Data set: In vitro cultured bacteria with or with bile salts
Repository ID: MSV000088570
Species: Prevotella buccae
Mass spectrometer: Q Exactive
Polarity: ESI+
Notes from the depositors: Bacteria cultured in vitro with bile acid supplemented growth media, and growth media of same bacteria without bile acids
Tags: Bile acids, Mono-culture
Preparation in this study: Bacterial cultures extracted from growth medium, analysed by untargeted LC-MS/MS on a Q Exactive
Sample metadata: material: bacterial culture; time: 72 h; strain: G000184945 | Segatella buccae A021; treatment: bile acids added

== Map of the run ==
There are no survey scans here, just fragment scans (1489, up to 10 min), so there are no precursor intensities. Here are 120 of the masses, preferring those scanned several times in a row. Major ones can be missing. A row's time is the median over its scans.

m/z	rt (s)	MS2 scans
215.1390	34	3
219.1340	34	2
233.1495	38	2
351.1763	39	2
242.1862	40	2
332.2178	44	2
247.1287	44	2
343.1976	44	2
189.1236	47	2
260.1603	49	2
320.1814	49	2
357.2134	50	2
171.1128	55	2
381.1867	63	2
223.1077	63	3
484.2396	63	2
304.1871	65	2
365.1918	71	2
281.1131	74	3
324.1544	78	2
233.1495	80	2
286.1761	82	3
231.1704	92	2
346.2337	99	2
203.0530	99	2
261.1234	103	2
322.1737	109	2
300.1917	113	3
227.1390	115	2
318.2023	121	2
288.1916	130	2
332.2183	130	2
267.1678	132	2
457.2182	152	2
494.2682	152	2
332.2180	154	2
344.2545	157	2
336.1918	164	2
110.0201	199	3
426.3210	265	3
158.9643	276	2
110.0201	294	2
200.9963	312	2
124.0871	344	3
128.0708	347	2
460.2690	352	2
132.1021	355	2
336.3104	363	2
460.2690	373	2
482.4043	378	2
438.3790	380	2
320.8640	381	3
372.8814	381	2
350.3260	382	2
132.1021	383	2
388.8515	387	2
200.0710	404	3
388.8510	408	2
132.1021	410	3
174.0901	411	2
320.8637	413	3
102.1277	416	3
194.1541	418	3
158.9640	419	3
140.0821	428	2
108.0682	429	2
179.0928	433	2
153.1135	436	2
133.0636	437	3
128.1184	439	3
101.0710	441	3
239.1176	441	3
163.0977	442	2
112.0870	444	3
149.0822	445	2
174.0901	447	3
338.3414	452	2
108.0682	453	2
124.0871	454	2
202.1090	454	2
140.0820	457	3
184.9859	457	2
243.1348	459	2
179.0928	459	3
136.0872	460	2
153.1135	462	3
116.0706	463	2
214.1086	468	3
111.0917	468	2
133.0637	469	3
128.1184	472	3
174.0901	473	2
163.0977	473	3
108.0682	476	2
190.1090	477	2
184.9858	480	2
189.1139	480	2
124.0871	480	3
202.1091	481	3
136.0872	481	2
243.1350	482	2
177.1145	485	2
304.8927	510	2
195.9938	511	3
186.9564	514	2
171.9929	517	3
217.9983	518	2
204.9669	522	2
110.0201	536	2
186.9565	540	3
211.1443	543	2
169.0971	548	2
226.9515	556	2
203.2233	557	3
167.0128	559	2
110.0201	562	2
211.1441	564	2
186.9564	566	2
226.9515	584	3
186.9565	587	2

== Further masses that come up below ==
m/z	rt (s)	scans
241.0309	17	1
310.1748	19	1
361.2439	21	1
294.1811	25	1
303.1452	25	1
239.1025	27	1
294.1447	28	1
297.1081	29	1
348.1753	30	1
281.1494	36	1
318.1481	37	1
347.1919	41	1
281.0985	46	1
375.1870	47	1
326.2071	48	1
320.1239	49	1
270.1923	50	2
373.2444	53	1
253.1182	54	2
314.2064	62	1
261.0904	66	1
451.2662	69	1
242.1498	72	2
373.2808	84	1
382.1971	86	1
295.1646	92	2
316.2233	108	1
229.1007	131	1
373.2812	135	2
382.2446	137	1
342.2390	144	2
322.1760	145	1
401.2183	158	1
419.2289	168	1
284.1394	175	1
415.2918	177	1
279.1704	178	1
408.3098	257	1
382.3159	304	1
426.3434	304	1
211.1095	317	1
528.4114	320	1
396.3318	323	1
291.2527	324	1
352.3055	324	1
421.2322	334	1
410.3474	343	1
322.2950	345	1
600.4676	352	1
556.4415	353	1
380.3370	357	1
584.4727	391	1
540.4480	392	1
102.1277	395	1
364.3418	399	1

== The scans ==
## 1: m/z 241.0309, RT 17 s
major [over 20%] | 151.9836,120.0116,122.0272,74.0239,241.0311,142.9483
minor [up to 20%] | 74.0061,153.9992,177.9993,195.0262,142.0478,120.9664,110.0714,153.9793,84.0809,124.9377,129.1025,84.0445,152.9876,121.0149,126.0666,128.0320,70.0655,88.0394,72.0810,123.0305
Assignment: C6H12N2O4S2, seen as [M+H]+. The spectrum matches Cystine, OC(=O)C(N)CSSCC(N)C(=O)O (MSI level 2). (Organic acids and derivatives > Carboxylic acids and derivatives).
Fragment ions:
241.0311 C6H13N2O4S2+ (precursor)
195.0262 C5H11N2O2S2+ loss of CH2O2
177.9993 C5H8NO2S2+ loss of CH5NO2
153.9992 C3H8NO2S2+ loss of C3H5NO2
151.9836 C3H6NO2S2+ loss of C3H7NO2
122.0272 C3H8NO2S+
120.0116 C3H6NO2S+
88.0394 C3H6NO2+
74.0239 C2H4NO2+
74.0061 C2H4NS+

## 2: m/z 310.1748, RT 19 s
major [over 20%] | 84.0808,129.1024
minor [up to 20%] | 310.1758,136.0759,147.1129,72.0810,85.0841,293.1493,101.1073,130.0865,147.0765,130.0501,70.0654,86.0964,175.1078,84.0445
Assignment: [M+H]+ of C15H23N3O4; a weak lead is H-Lys-Tyr-OH, NCCCCC(N)C(=O)NC(Cc1ccc(O)cc1)C(=O)O or something close to it. (p = 0.52). Likely class: Carboxylic acids and derivatives.
Fragment ions:
310.1758 C15H24N3O4+ (precursor)
293.1493 C15H21N2O4+ loss of NH3
147.1129 C6H15N2O2+
147.0765 C5H11N2O3+
136.0759 C8H10NO+
130.0865 C6H12NO2+
129.1024 C6H13N2O+
101.1073 C5H13N2+
84.0808 C5H10N+
72.0810 C4H10N+
Candidates for C15H23N3O4 [M+H]+, with the chance of each:
H-Lys-Tyr-OH, NCCCCC(N)C(=O)NC(Cc1ccc(O)cc1)C(=O)O: 0.39
tyrosyllysine, NCCCCC(NC(=O)C(N)Cc1ccc(O)cc1)C(=O)O: 0.16
other: 0.45

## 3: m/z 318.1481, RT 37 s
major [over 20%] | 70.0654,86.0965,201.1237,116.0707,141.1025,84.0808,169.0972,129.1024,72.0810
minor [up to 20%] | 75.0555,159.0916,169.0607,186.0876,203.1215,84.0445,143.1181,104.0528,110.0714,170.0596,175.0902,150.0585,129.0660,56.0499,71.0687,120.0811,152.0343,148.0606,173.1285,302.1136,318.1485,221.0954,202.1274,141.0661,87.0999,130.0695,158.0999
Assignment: [M+H]+ of C13H23N3O4S; a weak lead is Pro-Ala-Met, CSCCC(NC(=O)C(C)NC(=O)C1CCCN1)C(=O)O or something close to it. (p = 0.51). Likely class: Carboxylic acids and derivatives.
Fragment ions:
318.1485 C13H24N3O4S+ (precursor)
221.0954 C8H17N2O3S+ loss of C5H7NO
203.1215 C9H19N2OS+
201.1237 C9H17N2O3+
186.0876 C7H12N3O3+
175.0902 C7H15N2OS+
173.1285 C8H17N2O2+
169.0972 C8H13N2O2+
169.0607 C7H9N2O3+
159.0916 C10H11N2+
158.0999 C8H16NS+
152.0343 C7H6NO3+
150.0585 C5H12NO2S+
148.0606 C5H10NO4+
143.1181 C7H15N2O+
141.1025 C7H13N2O+
141.0661 C6H9N2O2+
130.0695 C6H12NS+
129.1024 C6H13N2O+
129.0660 C5H9N2O2+
120.0811 C8H10N+
116.0707 C5H10NO2+
110.0714 C5H8N3+
104.0528 C4H10NS+
86.0965 C5H12N+
84.0808 C5H10N+
84.0445 C4H6NO+
75.0555 C2H7N2O+
72.0810 C4H10N+
70.0654 C4H8N+
56.0499 C3H6N+

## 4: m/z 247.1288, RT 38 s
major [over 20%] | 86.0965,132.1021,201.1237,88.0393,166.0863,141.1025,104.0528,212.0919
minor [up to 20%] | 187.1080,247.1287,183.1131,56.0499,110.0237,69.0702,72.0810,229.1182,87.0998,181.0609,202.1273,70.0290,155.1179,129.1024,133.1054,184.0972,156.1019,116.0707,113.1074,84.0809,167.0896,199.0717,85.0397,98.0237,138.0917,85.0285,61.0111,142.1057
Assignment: [M+H]+, C10H18N2O5, CC(C)CC(NC(=O)C(N)CC(=O)O)C(=O)O, aspartylleucine [level 2] Isomers are not excluded. Class: Organic acids and derivatives / Carboxylic acids and derivatives.
Fragment ions:
247.1287 C10H19N2O5+ (precursor)
229.1182 C10H17N2O4+ loss of H2O
212.0919 C10H14NO4+ loss of H2O + NH3
201.1237 C9H17N2O3+ loss of CH2O2
187.1080 C8H15N2O3+ loss of C2H4O2
184.0972 C9H14NO3+ loss of CH5NO2
183.1131 C9H15N2O2+ loss of CH2O2 + H2O
166.0863 C9H12NO2+
156.1019 C8H14NO2+ loss of C2H5NO3
155.1179 C8H15N2O+ loss of C2H4O4
141.1025 C7H13N2O+
132.1021 C6H14NO2+
129.1024 C6H13N2O+
116.0707 C5H10NO2+
113.1074 C6H13N2+
110.0237 C5H4NO2+
98.0237 C4H4NO2+
88.0393 C3H6NO2+
86.0965 C5H12N+
85.0397 C3H5N2O+
84.0809 C5H10N+
72.0810 C4H10N+
70.0290 C3H4NO+
69.0702 C5H9+
56.0499 C3H6N+

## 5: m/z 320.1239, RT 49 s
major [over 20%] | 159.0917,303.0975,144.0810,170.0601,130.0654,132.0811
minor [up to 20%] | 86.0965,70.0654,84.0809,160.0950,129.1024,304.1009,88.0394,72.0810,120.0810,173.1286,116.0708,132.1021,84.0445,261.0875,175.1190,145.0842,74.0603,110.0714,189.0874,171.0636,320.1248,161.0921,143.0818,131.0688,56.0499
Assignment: [M+H]+ of C15H17N3O5; a weak lead is Tryptophyl-Aspartate, NC(Cc1c[nH]c2ccccc12)C(=O)NC(CC(=O)O)C(=O)O or something close to it. (p = 0.69). Likely class: Carboxylic acids and derivatives.
Fragment ions:
320.1248 C15H18N3O5+ (precursor)
303.0975 C15H15N2O5+ loss of NH3
261.0875 C13H13N2O4+ loss of C2H5NO
170.0601 C11H8NO+
159.0917 C10H11N2+
144.0810 C10H10N+
132.0811 C9H10N+
130.0654 C9H8N+
129.1024 C6H13N2O+
120.0810 C8H10N+
116.0708 C5H10NO2+
88.0394 C3H6NO2+
86.0965 C5H12N+
84.0809 C5H10N+
84.0445 C4H6NO+
72.0810 C4H10N+
70.0654 C4H8N+

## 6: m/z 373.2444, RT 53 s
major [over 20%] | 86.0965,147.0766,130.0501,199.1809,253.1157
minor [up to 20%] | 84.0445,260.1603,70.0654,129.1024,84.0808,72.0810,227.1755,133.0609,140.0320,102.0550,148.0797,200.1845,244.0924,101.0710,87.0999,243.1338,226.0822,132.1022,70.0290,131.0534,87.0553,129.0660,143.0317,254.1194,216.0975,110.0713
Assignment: [M+H]+ of C17H32N4O5; a weak lead is Ile-Ile-Gln, CCC(C)C(N)C(=O)NC(C(=O)NC(CCC(N)=O)C(=O)O)C(C)CC or something close to it. (p = 0.52).
Fragment ions:
260.1603 C11H22N3O4+
244.0924 C9H14N3O5+
227.1755 C12H23N2O2+
199.1809 C11H23N2O+
147.0766 C5H11N2O3+
133.0609 C4H9N2O3+
130.0501 C5H8NO3+
129.1024 C6H13N2O+
102.0550 C4H8NO2+
101.0710 C4H9N2O+
86.0965 C5H12N+
84.0808 C5H10N+
84.0445 C4H6NO+
72.0810 C4H10N+
70.0654 C4H8N+
Candidates for C17H32N4O5 [M+H]+, with the chance of each:
Ile-Ile-Gln, CCC(C)C(N)C(=O)NC(C(=O)NC(CCC(N)=O)C(=O)O)C(C)CC: 0.12
Ile-Leu-Gln, CCC(C)C(N)C(=O)NC(CC(C)C)C(=O)NC(CCC(N)=O)C(=O)O: 0.04
Leu-Leu-Gln, CC(C)CC(N)C(=O)NC(CC(C)C)C(=O)NC(CCC(N)=O)C(=O)O: 0.03
other: 0.81

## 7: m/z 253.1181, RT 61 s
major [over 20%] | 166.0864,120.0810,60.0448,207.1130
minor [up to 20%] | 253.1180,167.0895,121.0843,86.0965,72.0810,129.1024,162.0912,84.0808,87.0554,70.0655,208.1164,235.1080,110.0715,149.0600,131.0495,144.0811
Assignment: Neutral formula C12H16N2O4 ([M+H]+); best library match Ser-phe, SMILES c1ccccc1CC(NC(=O)C(N)CO)C(=O)O. Compound class: Organic acids and derivatives / Carboxylic acids and derivatives.
Fragment ions:
253.1180 C12H17N2O4+ (precursor)
235.1080 C12H15N2O3+ loss of H2O
207.1130 C11H15N2O2+ loss of CH2O2
166.0864 C9H12NO2+ loss of C3H5NO2
162.0912 C10H12NO+ loss of C2H5NO3
149.0600 C9H9O2+
144.0811 C10H10N+
131.0495 C9H7O+
129.1024 C6H13N2O+
120.0810 C8H10N+ phenylalanine immonium
87.0554 C3H7N2O+
86.0965 C5H12N+
84.0808 C5H10N+
72.0810 C4H10N+
70.0655 C4H8N+
60.0448 C2H6NO+

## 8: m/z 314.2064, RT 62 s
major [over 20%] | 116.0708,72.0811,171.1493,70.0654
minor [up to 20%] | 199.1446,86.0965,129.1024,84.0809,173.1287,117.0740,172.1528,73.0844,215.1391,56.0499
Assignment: [M+H]+ of C15H27N3O4; a weak lead is Val-Val-Pro, CC(C)C(N)C(=O)NC(C(=O)N1CCCC1C(=O)O)C(C)C or something close to it. (p = 0.61). Likely class: Carboxylic acids and derivatives.
Fragment ions:
199.1446 C10H19N2O2+
173.1287 C8H17N2O2+
171.1493 C9H19N2O+
129.1024 C6H13N2O+
116.0708 C5H10NO2+
86.0965 C5H12N+
84.0809 C5H10N+
72.0811 C4H10N+
70.0654 C4H8N+

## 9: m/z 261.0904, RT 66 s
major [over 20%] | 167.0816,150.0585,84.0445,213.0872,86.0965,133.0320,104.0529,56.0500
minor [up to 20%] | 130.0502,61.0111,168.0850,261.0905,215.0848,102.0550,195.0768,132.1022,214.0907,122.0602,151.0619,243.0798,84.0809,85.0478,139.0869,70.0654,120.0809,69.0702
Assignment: [M+H]+ of PyroGlu-Met (C10H16N2O4S); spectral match. CSCCC(NC(=O)C1CCC(=O)N1)C(=O)O. Class: Organic acids and derivatives / Carboxylic acids and derivatives.
Fragment ions:
261.0905 C10H17N2O4S+ (precursor)
243.0798 C10H15N2O3S+ loss of H2O
215.0848 C9H15N2O2S+ loss of CH2O2
213.0872 C9H13N2O4+ loss of CH4S
195.0768 C9H11N2O3+
167.0816 C8H11N2O2+ loss of C2H6O2S
150.0585 C5H12NO2S+
139.0869 C7H11N2O+
133.0320 C5H9O2S+
132.1022 C6H14NO2+
130.0502 C5H8NO3+
122.0602 C7H8NO+
120.0809 C8H10N+
104.0529 C4H10NS+
102.0550 C4H8NO2+
86.0965 C5H12N+
84.0809 C5H10N+
84.0445 C4H6NO+

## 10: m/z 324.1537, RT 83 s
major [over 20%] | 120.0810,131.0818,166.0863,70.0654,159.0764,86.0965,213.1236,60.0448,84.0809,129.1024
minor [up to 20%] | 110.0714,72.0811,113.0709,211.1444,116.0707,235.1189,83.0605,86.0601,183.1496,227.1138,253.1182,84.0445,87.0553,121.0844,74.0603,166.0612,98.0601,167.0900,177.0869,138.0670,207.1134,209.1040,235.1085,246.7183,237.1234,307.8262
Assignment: Likely Ala-Ser-Phe, CC(N)C(=O)NC(CO)C(=O)NC(Cc1ccccc1)C(=O)O or a close isomer (C15H21N3O5, [M+H]+). (p = 0.74). Likely class: Polypeptides.
Fragment ions:
253.1182 C12H17N2O4+ loss of C3H5NO
213.1236 C10H17N2O3+
211.1444 C11H19N2O2+
183.1496 C10H19N2O+
177.0869 C6H13N2O4+
166.0863 C9H12NO2+
166.0612 C7H8N3O2+
159.0764 C6H11N2O3+
131.0818 C5H11N2O2+
129.1024 C6H13N2O+
120.0810 C8H10N+
116.0707 C5H10NO2+
113.0709 C5H9N2O+
110.0714 C5H8N3+
98.0601 C5H8NO+
87.0553 C3H7N2O+
86.0965 C5H12N+
86.0601 C4H8NO+
84.0809 C5H10N+
84.0445 C4H6NO+
83.0605 C4H7N2+
74.0603 C3H8NO+
72.0811 C4H10N+
70.0654 C4H8N+
60.0448 C2H6NO+

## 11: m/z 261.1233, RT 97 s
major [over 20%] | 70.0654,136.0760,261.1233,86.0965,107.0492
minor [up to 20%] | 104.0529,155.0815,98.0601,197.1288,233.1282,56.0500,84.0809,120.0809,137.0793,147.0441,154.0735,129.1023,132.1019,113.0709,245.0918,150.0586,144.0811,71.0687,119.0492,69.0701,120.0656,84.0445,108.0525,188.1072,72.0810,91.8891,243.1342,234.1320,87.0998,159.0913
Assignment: Level 3: C14H16N2O3 | [M+H]+ | cyclo(tyrosyl-prolyl) or isomer | C12CCCN1C(=O)C(Cc1ccc(O)cc1)N=C2O. (Organic acids and derivatives / Carboxylic acids and derivatives).
Fragment ions:
261.1233 C14H17N2O3+ (precursor)
233.1282 C13H17N2O2+ loss of CO
188.1072 C12H14NO+ loss of C2H3NO2
155.0815 C7H11N2O2+
147.0441 C9H7O2+
136.0760 C8H10NO+
119.0492 C8H7O+
113.0709 C5H9N2O+
107.0492 C7H7O+
98.0601 C5H8NO+
70.0654 C4H8N+

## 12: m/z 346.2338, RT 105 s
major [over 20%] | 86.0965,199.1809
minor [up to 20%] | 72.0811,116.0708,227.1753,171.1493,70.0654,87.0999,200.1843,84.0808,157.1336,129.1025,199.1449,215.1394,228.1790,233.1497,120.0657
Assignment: [M+H]+ of C16H31N3O5; a weak lead is Leu-Leu-Thr, CC(C)CC(N)C(=O)NC(CC(C)C)C(=O)NC(C(=O)O)C(C)O or something close to it. (p = 0.51). Likely class: Polypeptides.
Fragment ions:
227.1753 C12H23N2O2+
199.1809 C11H23N2O+
171.1493 C9H19N2O+
116.0708 C5H10NO2+
86.0965 C5H12N+
84.0808 C5H10N+
72.0811 C4H10N+
70.0654 C4H8N+

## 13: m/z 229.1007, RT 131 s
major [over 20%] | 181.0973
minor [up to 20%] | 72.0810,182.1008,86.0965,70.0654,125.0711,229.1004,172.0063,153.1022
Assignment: [M+H]+ of C10H16N2O2S; a weak lead is cyclo(methionylpropyl), CSCCC1NC(=O)C2CCCN2C1=O or something close to it. (p = 0.58).
Fragment ions:
229.1004 C10H17N2O2S+ (precursor)
181.0973 C9H13N2O2+ loss of CH4S
125.0711 C6H9N2O+
86.0965 C5H12N+
72.0810 C4H10N+
70.0654 C4H8N+

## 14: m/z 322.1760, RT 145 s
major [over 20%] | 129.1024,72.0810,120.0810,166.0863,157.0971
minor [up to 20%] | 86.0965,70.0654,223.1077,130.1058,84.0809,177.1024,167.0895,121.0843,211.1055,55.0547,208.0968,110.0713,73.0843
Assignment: [M+H]+ of C16H23N3O4; a weak lead is Val-Gly-Phe, CC(C)C(N)C(=O)NCC(=O)NC(Cc1ccccc1)C(=O)O or something close to it. (p = 0.68). Likely class: Polypeptides.
Fragment ions:
223.1077 C11H15N2O3+ loss of C5H9NO
177.1024 C10H13N2O+
166.0863 C9H12NO2+
157.0971 C7H13N2O2+
129.1024 C6H13N2O+
120.0810 C8H10N+
86.0965 C5H12N+
84.0809 C5H10N+
72.0810 C4H10N+
70.0654 C4H8N+

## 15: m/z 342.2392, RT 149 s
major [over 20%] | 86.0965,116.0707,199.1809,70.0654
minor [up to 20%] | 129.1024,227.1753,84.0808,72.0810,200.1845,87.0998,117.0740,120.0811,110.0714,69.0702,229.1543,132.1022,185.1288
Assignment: [M+H]+ of C17H31N3O4; a weak lead is Ile-Ile-Pro, CCC(C)C(N)C(=O)NC(C(=O)N1CCCC1C(=O)O)C(C)CC or something close to it. (p = 0.52). Likely class: Carboxylic acids and derivatives.
Fragment ions:
227.1753 C12H23N2O2+
199.1809 C11H23N2O+
129.1024 C6H13N2O+
116.0707 C5H10NO2+
86.0965 C5H12N+
84.0808 C5H10N+
72.0810 C4H10N+
70.0654 C4H8N+
Candidates for C17H31N3O4 [M+H]+, with the chance of each:
Ile-Ile-Pro, CCC(C)C(N)C(=O)NC(C(=O)N1CCCC1C(=O)O)C(C)CC: 0.25
Ile-Leu-Pro, CCC(C)C(N)C(=O)NC(CC(C)C)C(=O)N1CCCC1C(=O)O: 0.08
Leu-Ile-Pro, CCC(C)C(NC(=O)C(N)CC(C)C)C(=O)N1CCCC1C(=O)O: 0.05
Leu-Leu-Pro, CC(C)CC(N)C(=O)NC(CC(C)C)C(=O)N1CCCC1C(=O)O: 0.05
other: 0.57

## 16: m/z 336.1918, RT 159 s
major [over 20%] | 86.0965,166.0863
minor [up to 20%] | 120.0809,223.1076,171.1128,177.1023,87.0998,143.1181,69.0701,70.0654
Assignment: [M+H]+ of C17H25N3O4; a weak lead is Ile-Gly-Phe, CCC(C)C(N)C(=O)NCC(=O)NC(Cc1ccccc1)C(=O)O or something close to it. (p = 0.61). Likely class: Polypeptides.
Fragment ions:
223.1076 C11H15N2O3+
177.1023 C10H13N2O+
171.1128 C8H15N2O2+
166.0863 C9H12NO2+
143.1181 C7H15N2O+
120.0809 C8H10N+
86.0965 C5H12N+
69.0701 C5H9+

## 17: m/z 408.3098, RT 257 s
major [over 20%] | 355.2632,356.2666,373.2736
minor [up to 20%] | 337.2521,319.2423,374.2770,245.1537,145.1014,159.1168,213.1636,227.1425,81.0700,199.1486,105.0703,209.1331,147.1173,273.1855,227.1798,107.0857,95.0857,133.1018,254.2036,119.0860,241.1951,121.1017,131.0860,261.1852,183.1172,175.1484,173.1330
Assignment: [M+NH4]+ of C24H38O4; a weak lead is 7alpha-hydroxy-3-oxo-5beta-cholan-24-oate, CC(CCC(=O)O)C1CCC2C3C(O)CC4CC(=O)CCC4(C)C3CCC12C or something close to it. (p = 0.68). Likely class: Steroids and steroid derivatives.
Fragment ions:
373.2736 C24H37O3+ loss of H2O + NH3
355.2632 C24H35O2+ loss of 2 H2O + NH3
337.2521 C24H33O+
319.2423 C24H31+
213.1636 C16H21+
199.1486 C15H19+
159.1168 C12H15+
145.1014 C11H13+
81.0700 C6H9+

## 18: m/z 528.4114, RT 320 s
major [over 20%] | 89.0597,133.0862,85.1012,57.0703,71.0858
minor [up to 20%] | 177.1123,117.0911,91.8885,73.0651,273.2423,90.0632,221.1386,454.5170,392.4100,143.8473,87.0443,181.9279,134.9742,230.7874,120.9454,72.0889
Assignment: [M+NH4]+ of C26H54O9; a weak lead is CCCCCCCCCCOCCOCCOCCOCCOCCOCCOCCOCCO or something close to it. (p = 0.70). Likely class: Organooxygen compounds.
Fragment ions:
273.2423 C16H33O3+
221.1386 C10H21O5+
177.1123 C8H17O4+
133.0862 C6H13O3+
117.0911 C6H13O2+
89.0597 C4H9O2+
85.1012 C6H13+
73.0651 C4H9O+
71.0858 C5H11+
57.0703 C4H9+

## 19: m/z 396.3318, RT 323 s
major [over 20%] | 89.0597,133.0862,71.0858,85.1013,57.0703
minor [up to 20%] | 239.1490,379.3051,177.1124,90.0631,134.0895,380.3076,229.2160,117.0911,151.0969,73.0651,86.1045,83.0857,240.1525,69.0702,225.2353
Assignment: [M+NH4]+ of C20H42O6; a weak lead is 2-[2-[2-[2-(2-decoxyethoxy)ethoxy]ethoxy]ethoxy]ethanol, CCCCCCCCCCOCCOCCOCCOCCOCCO or something close to it. (p = 0.52). Likely class: Organooxygen compounds.
Fragment ions:
379.3051 C20H43O6+ loss of NH3
239.1490 C10H23O6+
177.1124 C8H17O4+
133.0862 C6H13O3+
89.0597 C4H9O2+
85.1013 C6H13+
71.0858 C5H11+
57.0703 C4H9+

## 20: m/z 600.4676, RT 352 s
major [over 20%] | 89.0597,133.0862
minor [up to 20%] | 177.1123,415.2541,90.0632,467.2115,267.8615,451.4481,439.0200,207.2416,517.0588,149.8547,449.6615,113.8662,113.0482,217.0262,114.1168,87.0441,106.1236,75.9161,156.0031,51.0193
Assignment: Likely Polidocanol, CCCCCCCCCCCCOCCOCCOCCOCCOCCOCCOCCOCCOCCO or a close isomer (C30H62O10, [M+NH4]+). (p = 0.84). Likely class: Organooxygen compounds.
Fragment ions:
415.2541 C18H39O10+
177.1123 C8H17O4+
133.0862 C6H13O3+
89.0597 C4H9O2+

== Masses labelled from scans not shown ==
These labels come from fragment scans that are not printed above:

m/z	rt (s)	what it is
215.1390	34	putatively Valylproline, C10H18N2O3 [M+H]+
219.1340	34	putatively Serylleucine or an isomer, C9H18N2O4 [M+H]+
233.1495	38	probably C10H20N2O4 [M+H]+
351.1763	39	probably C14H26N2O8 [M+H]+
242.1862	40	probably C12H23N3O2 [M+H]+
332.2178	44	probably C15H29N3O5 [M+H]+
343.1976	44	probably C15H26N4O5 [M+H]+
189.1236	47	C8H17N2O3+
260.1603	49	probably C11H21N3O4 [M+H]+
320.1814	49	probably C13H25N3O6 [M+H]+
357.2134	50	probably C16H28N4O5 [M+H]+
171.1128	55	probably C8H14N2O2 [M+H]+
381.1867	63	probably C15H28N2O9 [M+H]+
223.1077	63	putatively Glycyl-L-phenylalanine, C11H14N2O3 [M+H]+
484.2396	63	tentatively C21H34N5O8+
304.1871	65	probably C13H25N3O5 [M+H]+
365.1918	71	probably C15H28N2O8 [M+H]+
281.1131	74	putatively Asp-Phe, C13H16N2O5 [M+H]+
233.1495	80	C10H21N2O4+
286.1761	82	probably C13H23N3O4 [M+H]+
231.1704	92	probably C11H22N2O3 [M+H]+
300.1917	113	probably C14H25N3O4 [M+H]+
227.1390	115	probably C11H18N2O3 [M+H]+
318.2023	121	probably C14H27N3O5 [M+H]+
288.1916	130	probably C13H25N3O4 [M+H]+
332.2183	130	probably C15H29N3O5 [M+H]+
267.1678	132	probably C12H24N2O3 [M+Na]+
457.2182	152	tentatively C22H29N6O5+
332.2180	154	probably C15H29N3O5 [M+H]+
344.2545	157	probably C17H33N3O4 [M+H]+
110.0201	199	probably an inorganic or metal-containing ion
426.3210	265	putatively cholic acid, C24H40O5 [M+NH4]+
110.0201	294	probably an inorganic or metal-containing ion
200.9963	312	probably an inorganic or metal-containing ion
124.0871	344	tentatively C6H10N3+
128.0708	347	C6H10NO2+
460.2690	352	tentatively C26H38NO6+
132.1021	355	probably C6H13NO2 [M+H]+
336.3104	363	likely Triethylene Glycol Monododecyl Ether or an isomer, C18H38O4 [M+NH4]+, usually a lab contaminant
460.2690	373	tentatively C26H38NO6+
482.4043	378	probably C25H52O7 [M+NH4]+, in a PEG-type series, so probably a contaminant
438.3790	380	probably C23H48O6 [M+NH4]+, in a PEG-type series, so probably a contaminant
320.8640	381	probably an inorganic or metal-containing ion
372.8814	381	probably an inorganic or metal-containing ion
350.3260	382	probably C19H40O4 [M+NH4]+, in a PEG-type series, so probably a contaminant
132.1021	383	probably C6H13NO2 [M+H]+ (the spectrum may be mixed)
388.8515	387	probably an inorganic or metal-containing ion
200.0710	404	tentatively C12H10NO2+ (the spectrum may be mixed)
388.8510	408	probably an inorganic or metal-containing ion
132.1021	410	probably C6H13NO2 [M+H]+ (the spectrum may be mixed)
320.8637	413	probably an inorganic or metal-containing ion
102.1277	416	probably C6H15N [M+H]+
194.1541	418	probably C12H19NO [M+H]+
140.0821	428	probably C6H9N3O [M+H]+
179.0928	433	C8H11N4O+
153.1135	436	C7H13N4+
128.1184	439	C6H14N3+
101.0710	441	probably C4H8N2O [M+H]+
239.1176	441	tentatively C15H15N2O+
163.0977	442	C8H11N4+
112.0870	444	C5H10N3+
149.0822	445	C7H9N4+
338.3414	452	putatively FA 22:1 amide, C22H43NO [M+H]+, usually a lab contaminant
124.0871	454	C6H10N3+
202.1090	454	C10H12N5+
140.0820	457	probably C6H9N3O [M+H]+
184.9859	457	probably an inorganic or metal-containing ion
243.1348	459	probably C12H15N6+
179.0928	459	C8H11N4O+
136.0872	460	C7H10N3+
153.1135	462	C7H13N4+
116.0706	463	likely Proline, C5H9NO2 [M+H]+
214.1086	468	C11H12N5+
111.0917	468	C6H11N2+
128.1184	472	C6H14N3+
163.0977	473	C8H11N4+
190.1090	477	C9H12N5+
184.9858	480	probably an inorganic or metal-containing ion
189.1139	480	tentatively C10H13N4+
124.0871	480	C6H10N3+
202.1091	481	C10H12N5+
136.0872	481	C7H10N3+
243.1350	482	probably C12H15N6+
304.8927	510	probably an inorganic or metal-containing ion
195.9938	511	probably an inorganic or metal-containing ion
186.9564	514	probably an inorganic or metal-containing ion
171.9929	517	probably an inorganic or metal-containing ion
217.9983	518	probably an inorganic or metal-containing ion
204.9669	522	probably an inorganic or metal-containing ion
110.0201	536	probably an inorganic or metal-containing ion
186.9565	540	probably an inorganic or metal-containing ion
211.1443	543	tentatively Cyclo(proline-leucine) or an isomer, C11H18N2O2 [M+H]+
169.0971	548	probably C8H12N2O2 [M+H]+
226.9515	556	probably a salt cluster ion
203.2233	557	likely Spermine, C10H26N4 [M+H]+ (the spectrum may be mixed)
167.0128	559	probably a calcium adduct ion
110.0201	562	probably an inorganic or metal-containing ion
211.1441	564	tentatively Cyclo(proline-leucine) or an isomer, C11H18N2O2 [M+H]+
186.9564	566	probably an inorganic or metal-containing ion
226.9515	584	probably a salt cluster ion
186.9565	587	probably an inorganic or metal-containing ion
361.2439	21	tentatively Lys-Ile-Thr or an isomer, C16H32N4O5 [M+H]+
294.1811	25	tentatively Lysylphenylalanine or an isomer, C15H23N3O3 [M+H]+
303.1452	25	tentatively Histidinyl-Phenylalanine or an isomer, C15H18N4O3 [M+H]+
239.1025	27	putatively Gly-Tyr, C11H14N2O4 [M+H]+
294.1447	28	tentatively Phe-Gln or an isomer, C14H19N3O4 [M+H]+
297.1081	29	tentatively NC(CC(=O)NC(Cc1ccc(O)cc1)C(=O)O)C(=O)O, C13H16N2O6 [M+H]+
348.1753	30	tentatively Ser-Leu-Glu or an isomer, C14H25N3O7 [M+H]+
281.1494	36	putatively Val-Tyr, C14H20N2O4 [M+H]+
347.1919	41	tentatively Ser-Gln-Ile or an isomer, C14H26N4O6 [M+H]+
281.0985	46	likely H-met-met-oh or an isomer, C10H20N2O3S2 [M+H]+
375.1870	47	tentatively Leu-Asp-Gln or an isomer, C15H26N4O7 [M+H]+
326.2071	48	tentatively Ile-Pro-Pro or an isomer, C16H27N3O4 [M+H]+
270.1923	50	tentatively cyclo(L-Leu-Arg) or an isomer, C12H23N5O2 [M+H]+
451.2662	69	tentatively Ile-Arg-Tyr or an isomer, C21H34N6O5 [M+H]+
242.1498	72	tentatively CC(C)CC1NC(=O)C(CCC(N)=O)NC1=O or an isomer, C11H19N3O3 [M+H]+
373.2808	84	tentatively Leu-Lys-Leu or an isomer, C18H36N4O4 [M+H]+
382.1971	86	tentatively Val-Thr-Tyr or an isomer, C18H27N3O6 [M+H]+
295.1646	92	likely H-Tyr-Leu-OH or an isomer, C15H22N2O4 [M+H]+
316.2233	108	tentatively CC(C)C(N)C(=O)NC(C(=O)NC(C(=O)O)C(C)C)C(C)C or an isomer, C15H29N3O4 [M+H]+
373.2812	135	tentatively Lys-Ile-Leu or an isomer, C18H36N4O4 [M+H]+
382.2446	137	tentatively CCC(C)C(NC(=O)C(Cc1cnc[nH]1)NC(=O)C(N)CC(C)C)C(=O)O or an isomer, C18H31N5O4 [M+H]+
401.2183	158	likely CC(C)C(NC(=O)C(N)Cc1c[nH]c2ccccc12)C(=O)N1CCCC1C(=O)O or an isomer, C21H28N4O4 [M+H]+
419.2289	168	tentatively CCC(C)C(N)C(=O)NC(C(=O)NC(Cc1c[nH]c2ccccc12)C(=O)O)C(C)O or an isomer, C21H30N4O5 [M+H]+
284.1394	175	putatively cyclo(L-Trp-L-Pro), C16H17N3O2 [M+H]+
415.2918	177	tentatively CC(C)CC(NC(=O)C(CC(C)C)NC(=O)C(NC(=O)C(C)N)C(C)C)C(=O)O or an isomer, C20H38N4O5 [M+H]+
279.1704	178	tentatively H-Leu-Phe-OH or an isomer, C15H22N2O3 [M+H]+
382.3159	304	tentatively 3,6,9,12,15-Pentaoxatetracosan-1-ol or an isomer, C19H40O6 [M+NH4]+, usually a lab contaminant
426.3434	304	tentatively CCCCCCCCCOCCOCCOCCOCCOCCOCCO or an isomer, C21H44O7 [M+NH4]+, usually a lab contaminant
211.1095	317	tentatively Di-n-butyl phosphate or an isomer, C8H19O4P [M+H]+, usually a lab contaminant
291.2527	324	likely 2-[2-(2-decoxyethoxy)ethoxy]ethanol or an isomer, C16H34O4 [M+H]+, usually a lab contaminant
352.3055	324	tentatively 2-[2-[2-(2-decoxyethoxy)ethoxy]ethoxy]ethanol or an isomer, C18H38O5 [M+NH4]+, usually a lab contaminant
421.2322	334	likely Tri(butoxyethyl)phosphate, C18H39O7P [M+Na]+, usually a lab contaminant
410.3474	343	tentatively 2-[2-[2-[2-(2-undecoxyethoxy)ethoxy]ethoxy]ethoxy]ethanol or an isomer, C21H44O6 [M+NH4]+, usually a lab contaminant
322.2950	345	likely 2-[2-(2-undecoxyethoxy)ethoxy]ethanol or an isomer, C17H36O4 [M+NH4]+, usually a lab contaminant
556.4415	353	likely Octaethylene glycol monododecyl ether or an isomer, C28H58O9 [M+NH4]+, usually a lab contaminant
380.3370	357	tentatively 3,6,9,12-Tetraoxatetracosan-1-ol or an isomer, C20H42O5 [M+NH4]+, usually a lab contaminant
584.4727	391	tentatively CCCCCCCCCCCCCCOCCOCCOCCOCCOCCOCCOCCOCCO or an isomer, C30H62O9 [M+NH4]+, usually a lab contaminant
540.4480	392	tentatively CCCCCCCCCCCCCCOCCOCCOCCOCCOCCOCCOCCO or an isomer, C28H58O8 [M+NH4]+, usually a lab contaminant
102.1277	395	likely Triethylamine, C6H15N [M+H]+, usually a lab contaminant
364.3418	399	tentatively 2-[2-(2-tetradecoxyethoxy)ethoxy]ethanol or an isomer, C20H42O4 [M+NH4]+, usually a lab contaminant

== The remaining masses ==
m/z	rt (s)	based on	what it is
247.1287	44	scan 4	putatively aspartylleucine or an isomer, C10H18N2O5 [M+H]+
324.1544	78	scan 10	likely Ala-Ser-Phe or an isomer, C15H21N3O5 [M+H]+
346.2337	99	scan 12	tentatively Leu-Leu-Thr or an isomer, C16H31N3O5 [M+H]+
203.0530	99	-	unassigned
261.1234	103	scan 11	tentatively cyclo(tyrosyl-prolyl) or an isomer, C14H16N2O3 [M+H]+
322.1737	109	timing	probably [M+Na]+ of the molecule that gives 300.1917 (C14H25N3O4)
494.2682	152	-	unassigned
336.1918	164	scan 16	tentatively Ile-Gly-Phe or an isomer, C17H25N3O4 [M+H]+
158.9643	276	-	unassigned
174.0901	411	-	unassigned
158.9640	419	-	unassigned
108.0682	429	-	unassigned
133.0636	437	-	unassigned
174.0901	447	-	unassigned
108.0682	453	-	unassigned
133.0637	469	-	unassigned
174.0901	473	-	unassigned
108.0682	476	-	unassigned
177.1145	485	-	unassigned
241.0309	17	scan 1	putatively Cystine, C6H12N2O4S2 [M+H]+
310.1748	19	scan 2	tentatively H-Lys-Tyr-OH or an isomer, C15H23N3O4 [M+H]+
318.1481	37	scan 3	tentatively Pro-Ala-Met or an isomer, C13H23N3O4S [M+H]+
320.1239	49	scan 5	tentatively Tryptophyl-Aspartate or an isomer, C15H17N3O5 [M+H]+
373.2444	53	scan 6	tentatively Ile-Ile-Gln or an isomer, C17H32N4O5 [M+H]+
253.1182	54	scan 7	putatively Ser-phe, C12H16N2O4 [M+H]+
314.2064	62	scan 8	tentatively Val-Val-Pro or an isomer, C15H27N3O4 [M+H]+
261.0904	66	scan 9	putatively PyroGlu-Met, C10H16N2O4S [M+H]+
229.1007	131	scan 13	tentatively cyclo(methionylpropyl) or an isomer, C10H16N2O2S [M+H]+
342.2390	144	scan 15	tentatively Ile-Ile-Pro or an isomer, C17H31N3O4 [M+H]+
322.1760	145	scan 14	tentatively Val-Gly-Phe or an isomer, C16H23N3O4 [M+H]+
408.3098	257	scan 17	tentatively 7alpha-hydroxy-3-oxo-5beta-cholan-24-oate or an isomer, C24H38O4 [M+NH4]+
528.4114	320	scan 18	tentatively CCCCCCCCCCOCCOCCOCCOCCOCCOCCOCCOCCO or an isomer, C26H54O9 [M+NH4]+, usually a lab contaminant
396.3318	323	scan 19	tentatively 2-[2-[2-[2-(2-decoxyethoxy)ethoxy]ethoxy]ethoxy]ethanol or an isomer, C20H42O6 [M+NH4]+, usually a lab contaminant
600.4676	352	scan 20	likely Polidocanol or an isomer, C30H62O10 [M+NH4]+, usually a lab contaminant

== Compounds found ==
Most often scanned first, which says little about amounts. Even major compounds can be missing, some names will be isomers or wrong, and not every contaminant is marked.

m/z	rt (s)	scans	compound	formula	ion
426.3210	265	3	putatively cholic acid	C24H40O5	[M+NH4]+
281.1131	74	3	putatively Asp-Phe	C13H16N2O5	[M+H]+
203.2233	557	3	likely Spermine (the spectrum may be mixed)	C10H26N4	[M+H]+
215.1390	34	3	putatively Valylproline	C10H18N2O3	[M+H]+
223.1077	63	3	putatively Glycyl-L-phenylalanine	C11H14N2O3	[M+H]+
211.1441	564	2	tentatively Cyclo(proline-leucine) or an isomer	C11H18N2O2	[M+H]+
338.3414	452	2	putatively FA 22:1 amide, usually a lab contaminant	C22H43NO	[M+H]+
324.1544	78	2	likely Ala-Ser-Phe or an isomer	C15H21N3O5	[M+H]+
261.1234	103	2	tentatively cyclo(tyrosyl-prolyl) or an isomer	C14H16N2O3	[M+H]+
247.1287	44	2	putatively aspartylleucine or an isomer	C10H18N2O5	[M+H]+
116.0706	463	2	likely Proline	C5H9NO2	[M+H]+
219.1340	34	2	putatively Serylleucine or an isomer	C9H18N2O4	[M+H]+
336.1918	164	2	tentatively Ile-Gly-Phe or an isomer	C17H25N3O4	[M+H]+
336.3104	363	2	likely Triethylene Glycol Monododecyl Ether or an isomer, usually a lab contaminant	C18H38O4	[M+NH4]+
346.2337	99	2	tentatively Leu-Leu-Thr or an isomer	C16H31N3O5	[M+H]+
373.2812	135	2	tentatively Lys-Ile-Leu or an isomer	C18H36N4O4	[M+H]+
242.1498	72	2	tentatively CC(C)CC1NC(=O)C(CCC(N)=O)NC1=O or an isomer	C11H19N3O3	[M+H]+
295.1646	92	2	likely H-Tyr-Leu-OH or an isomer	C15H22N2O4	[M+H]+
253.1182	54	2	putatively Ser-phe	C12H16N2O4	[M+H]+
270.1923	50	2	tentatively cyclo(L-Leu-Arg) or an isomer	C12H23N5O2	[M+H]+
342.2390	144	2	tentatively Ile-Ile-Pro or an isomer	C17H31N3O4	[M+H]+
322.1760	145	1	tentatively Val-Gly-Phe or an isomer	C16H23N3O4	[M+H]+
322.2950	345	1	likely 2-[2-(2-undecoxyethoxy)ethoxy]ethanol or an isomer, usually a lab contaminant	C17H36O4	[M+NH4]+
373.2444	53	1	tentatively Ile-Ile-Gln or an isomer	C17H32N4O5	[M+H]+
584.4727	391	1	tentatively CCCCCCCCCCCCCCOCCOCCOCCOCCOCCOCCOCCOCCO or an isomer, usually a lab contaminant	C30H62O9	[M+NH4]+
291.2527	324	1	likely 2-[2-(2-decoxyethoxy)ethoxy]ethanol or an isomer, usually a lab contaminant	C16H34O4	[M+H]+
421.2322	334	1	likely Tri(butoxyethyl)phosphate, usually a lab contaminant	C18H39O7P	[M+Na]+
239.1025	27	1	putatively Gly-Tyr	C11H14N2O4	[M+H]+
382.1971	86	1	tentatively Val-Thr-Tyr or an isomer	C18H27N3O6	[M+H]+
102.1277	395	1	likely Triethylamine, usually a lab contaminant	C6H15N	[M+H]+
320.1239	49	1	tentatively Tryptophyl-Aspartate or an isomer	C15H17N3O5	[M+H]+
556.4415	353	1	likely Octaethylene glycol monododecyl ether or an isomer, usually a lab contaminant	C28H58O9	[M+NH4]+
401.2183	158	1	likely CC(C)C(NC(=O)C(N)Cc1c[nH]c2ccccc12)C(=O)N1CCCC1C(=O)O or an isomer	C21H28N4O4	[M+H]+
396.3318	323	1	tentatively 2-[2-[2-[2-(2-decoxyethoxy)ethoxy]ethoxy]ethoxy]ethanol or an isomer, usually a lab contaminant	C20H42O6	[M+NH4]+
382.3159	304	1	tentatively 3,6,9,12,15-Pentaoxatetracosan-1-ol or an isomer, usually a lab contaminant	C19H40O6	[M+NH4]+
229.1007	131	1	tentatively cyclo(methionylpropyl) or an isomer	C10H16N2O2S	[M+H]+
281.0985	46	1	likely H-met-met-oh or an isomer	C10H20N2O3S2	[M+H]+
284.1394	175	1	putatively cyclo(L-Trp-L-Pro)	C16H17N3O2	[M+H]+
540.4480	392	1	tentatively CCCCCCCCCCCCCCOCCOCCOCCOCCOCCOCCOCCO or an isomer, usually a lab contaminant	C28H58O8	[M+NH4]+
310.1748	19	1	tentatively H-Lys-Tyr-OH or an isomer	C15H23N3O4	[M+H]+
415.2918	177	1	tentatively CC(C)CC(NC(=O)C(CC(C)C)NC(=O)C(NC(=O)C(C)N)C(C)C)C(=O)O or an isomer	C20H38N4O5	[M+H]+
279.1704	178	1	tentatively H-Leu-Phe-OH or an isomer	C15H22N2O3	[M+H]+
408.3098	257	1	tentatively 7alpha-hydroxy-3-oxo-5beta-cholan-24-oate or an isomer	C24H38O4	[M+NH4]+
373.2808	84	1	tentatively Leu-Lys-Leu or an isomer	C18H36N4O4	[M+H]+
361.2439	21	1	tentatively Lys-Ile-Thr or an isomer	C16H32N4O5	[M+H]+
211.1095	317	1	tentatively Di-n-butyl phosphate or an isomer, usually a lab contaminant	C8H19O4P	[M+H]+
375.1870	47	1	tentatively Leu-Asp-Gln or an isomer	C15H26N4O7	[M+H]+
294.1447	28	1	tentatively Phe-Gln or an isomer	C14H19N3O4	[M+H]+
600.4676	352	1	likely Polidocanol or an isomer, usually a lab contaminant	C30H62O10	[M+NH4]+
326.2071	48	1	tentatively Ile-Pro-Pro or an isomer	C16H27N3O4	[M+H]+
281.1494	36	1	putatively Val-Tyr	C14H20N2O4	[M+H]+
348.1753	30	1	tentatively Ser-Leu-Glu or an isomer	C14H25N3O7	[M+H]+
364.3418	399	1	tentatively 2-[2-(2-tetradecoxyethoxy)ethoxy]ethanol or an isomer, usually a lab contaminant	C20H42O4	[M+NH4]+
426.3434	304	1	tentatively CCCCCCCCCOCCOCCOCCOCCOCCOCCO or an isomer, usually a lab contaminant	C21H44O7	[M+NH4]+
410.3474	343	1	tentatively 2-[2-[2-[2-(2-undecoxyethoxy)ethoxy]ethoxy]ethoxy]ethanol or an isomer, usually a lab contaminant	C21H44O6	[M+NH4]+
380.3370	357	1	tentatively 3,6,9,12-Tetraoxatetracosan-1-ol or an isomer, usually a lab contaminant	C20H42O5	[M+NH4]+
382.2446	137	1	tentatively CCC(C)C(NC(=O)C(Cc1cnc[nH]1)NC(=O)C(N)CC(C)C)C(=O)O or an isomer	C18H31N5O4	[M+H]+
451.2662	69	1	tentatively Ile-Arg-Tyr or an isomer	C21H34N6O5	[M+H]+
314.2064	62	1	tentatively Val-Val-Pro or an isomer	C15H27N3O4	[M+H]+
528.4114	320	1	tentatively CCCCCCCCCCOCCOCCOCCOCCOCCOCCOCCOCCO or an isomer, usually a lab contaminant	C26H54O9	[M+NH4]+
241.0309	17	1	putatively Cystine	C6H12N2O4S2	[M+H]+
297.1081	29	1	tentatively NC(CC(=O)NC(Cc1ccc(O)cc1)C(=O)O)C(=O)O	C13H16N2O6	[M+H]+
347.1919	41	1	tentatively Ser-Gln-Ile or an isomer	C14H26N4O6	[M+H]+
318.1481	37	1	tentatively Pro-Ala-Met or an isomer	C13H23N3O4S	[M+H]+
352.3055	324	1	tentatively 2-[2-[2-(2-decoxyethoxy)ethoxy]ethoxy]ethanol or an isomer, usually a lab contaminant	C18H38O5	[M+NH4]+
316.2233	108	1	tentatively CC(C)C(N)C(=O)NC(C(=O)NC(C(=O)O)C(C)C)C(C)C or an isomer	C15H29N3O4	[M+H]+
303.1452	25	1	tentatively Histidinyl-Phenylalanine or an isomer	C15H18N4O3	[M+H]+
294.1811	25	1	tentatively Lysylphenylalanine or an isomer	C15H23N3O3	[M+H]+
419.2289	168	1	tentatively CCC(C)C(N)C(=O)NC(C(=O)NC(Cc1c[nH]c2ccccc12)C(=O)O)C(C)O or an isomer	C21H30N4O5	[M+H]+
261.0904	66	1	putatively PyroGlu-Met	C10H16N2O4S	[M+H]+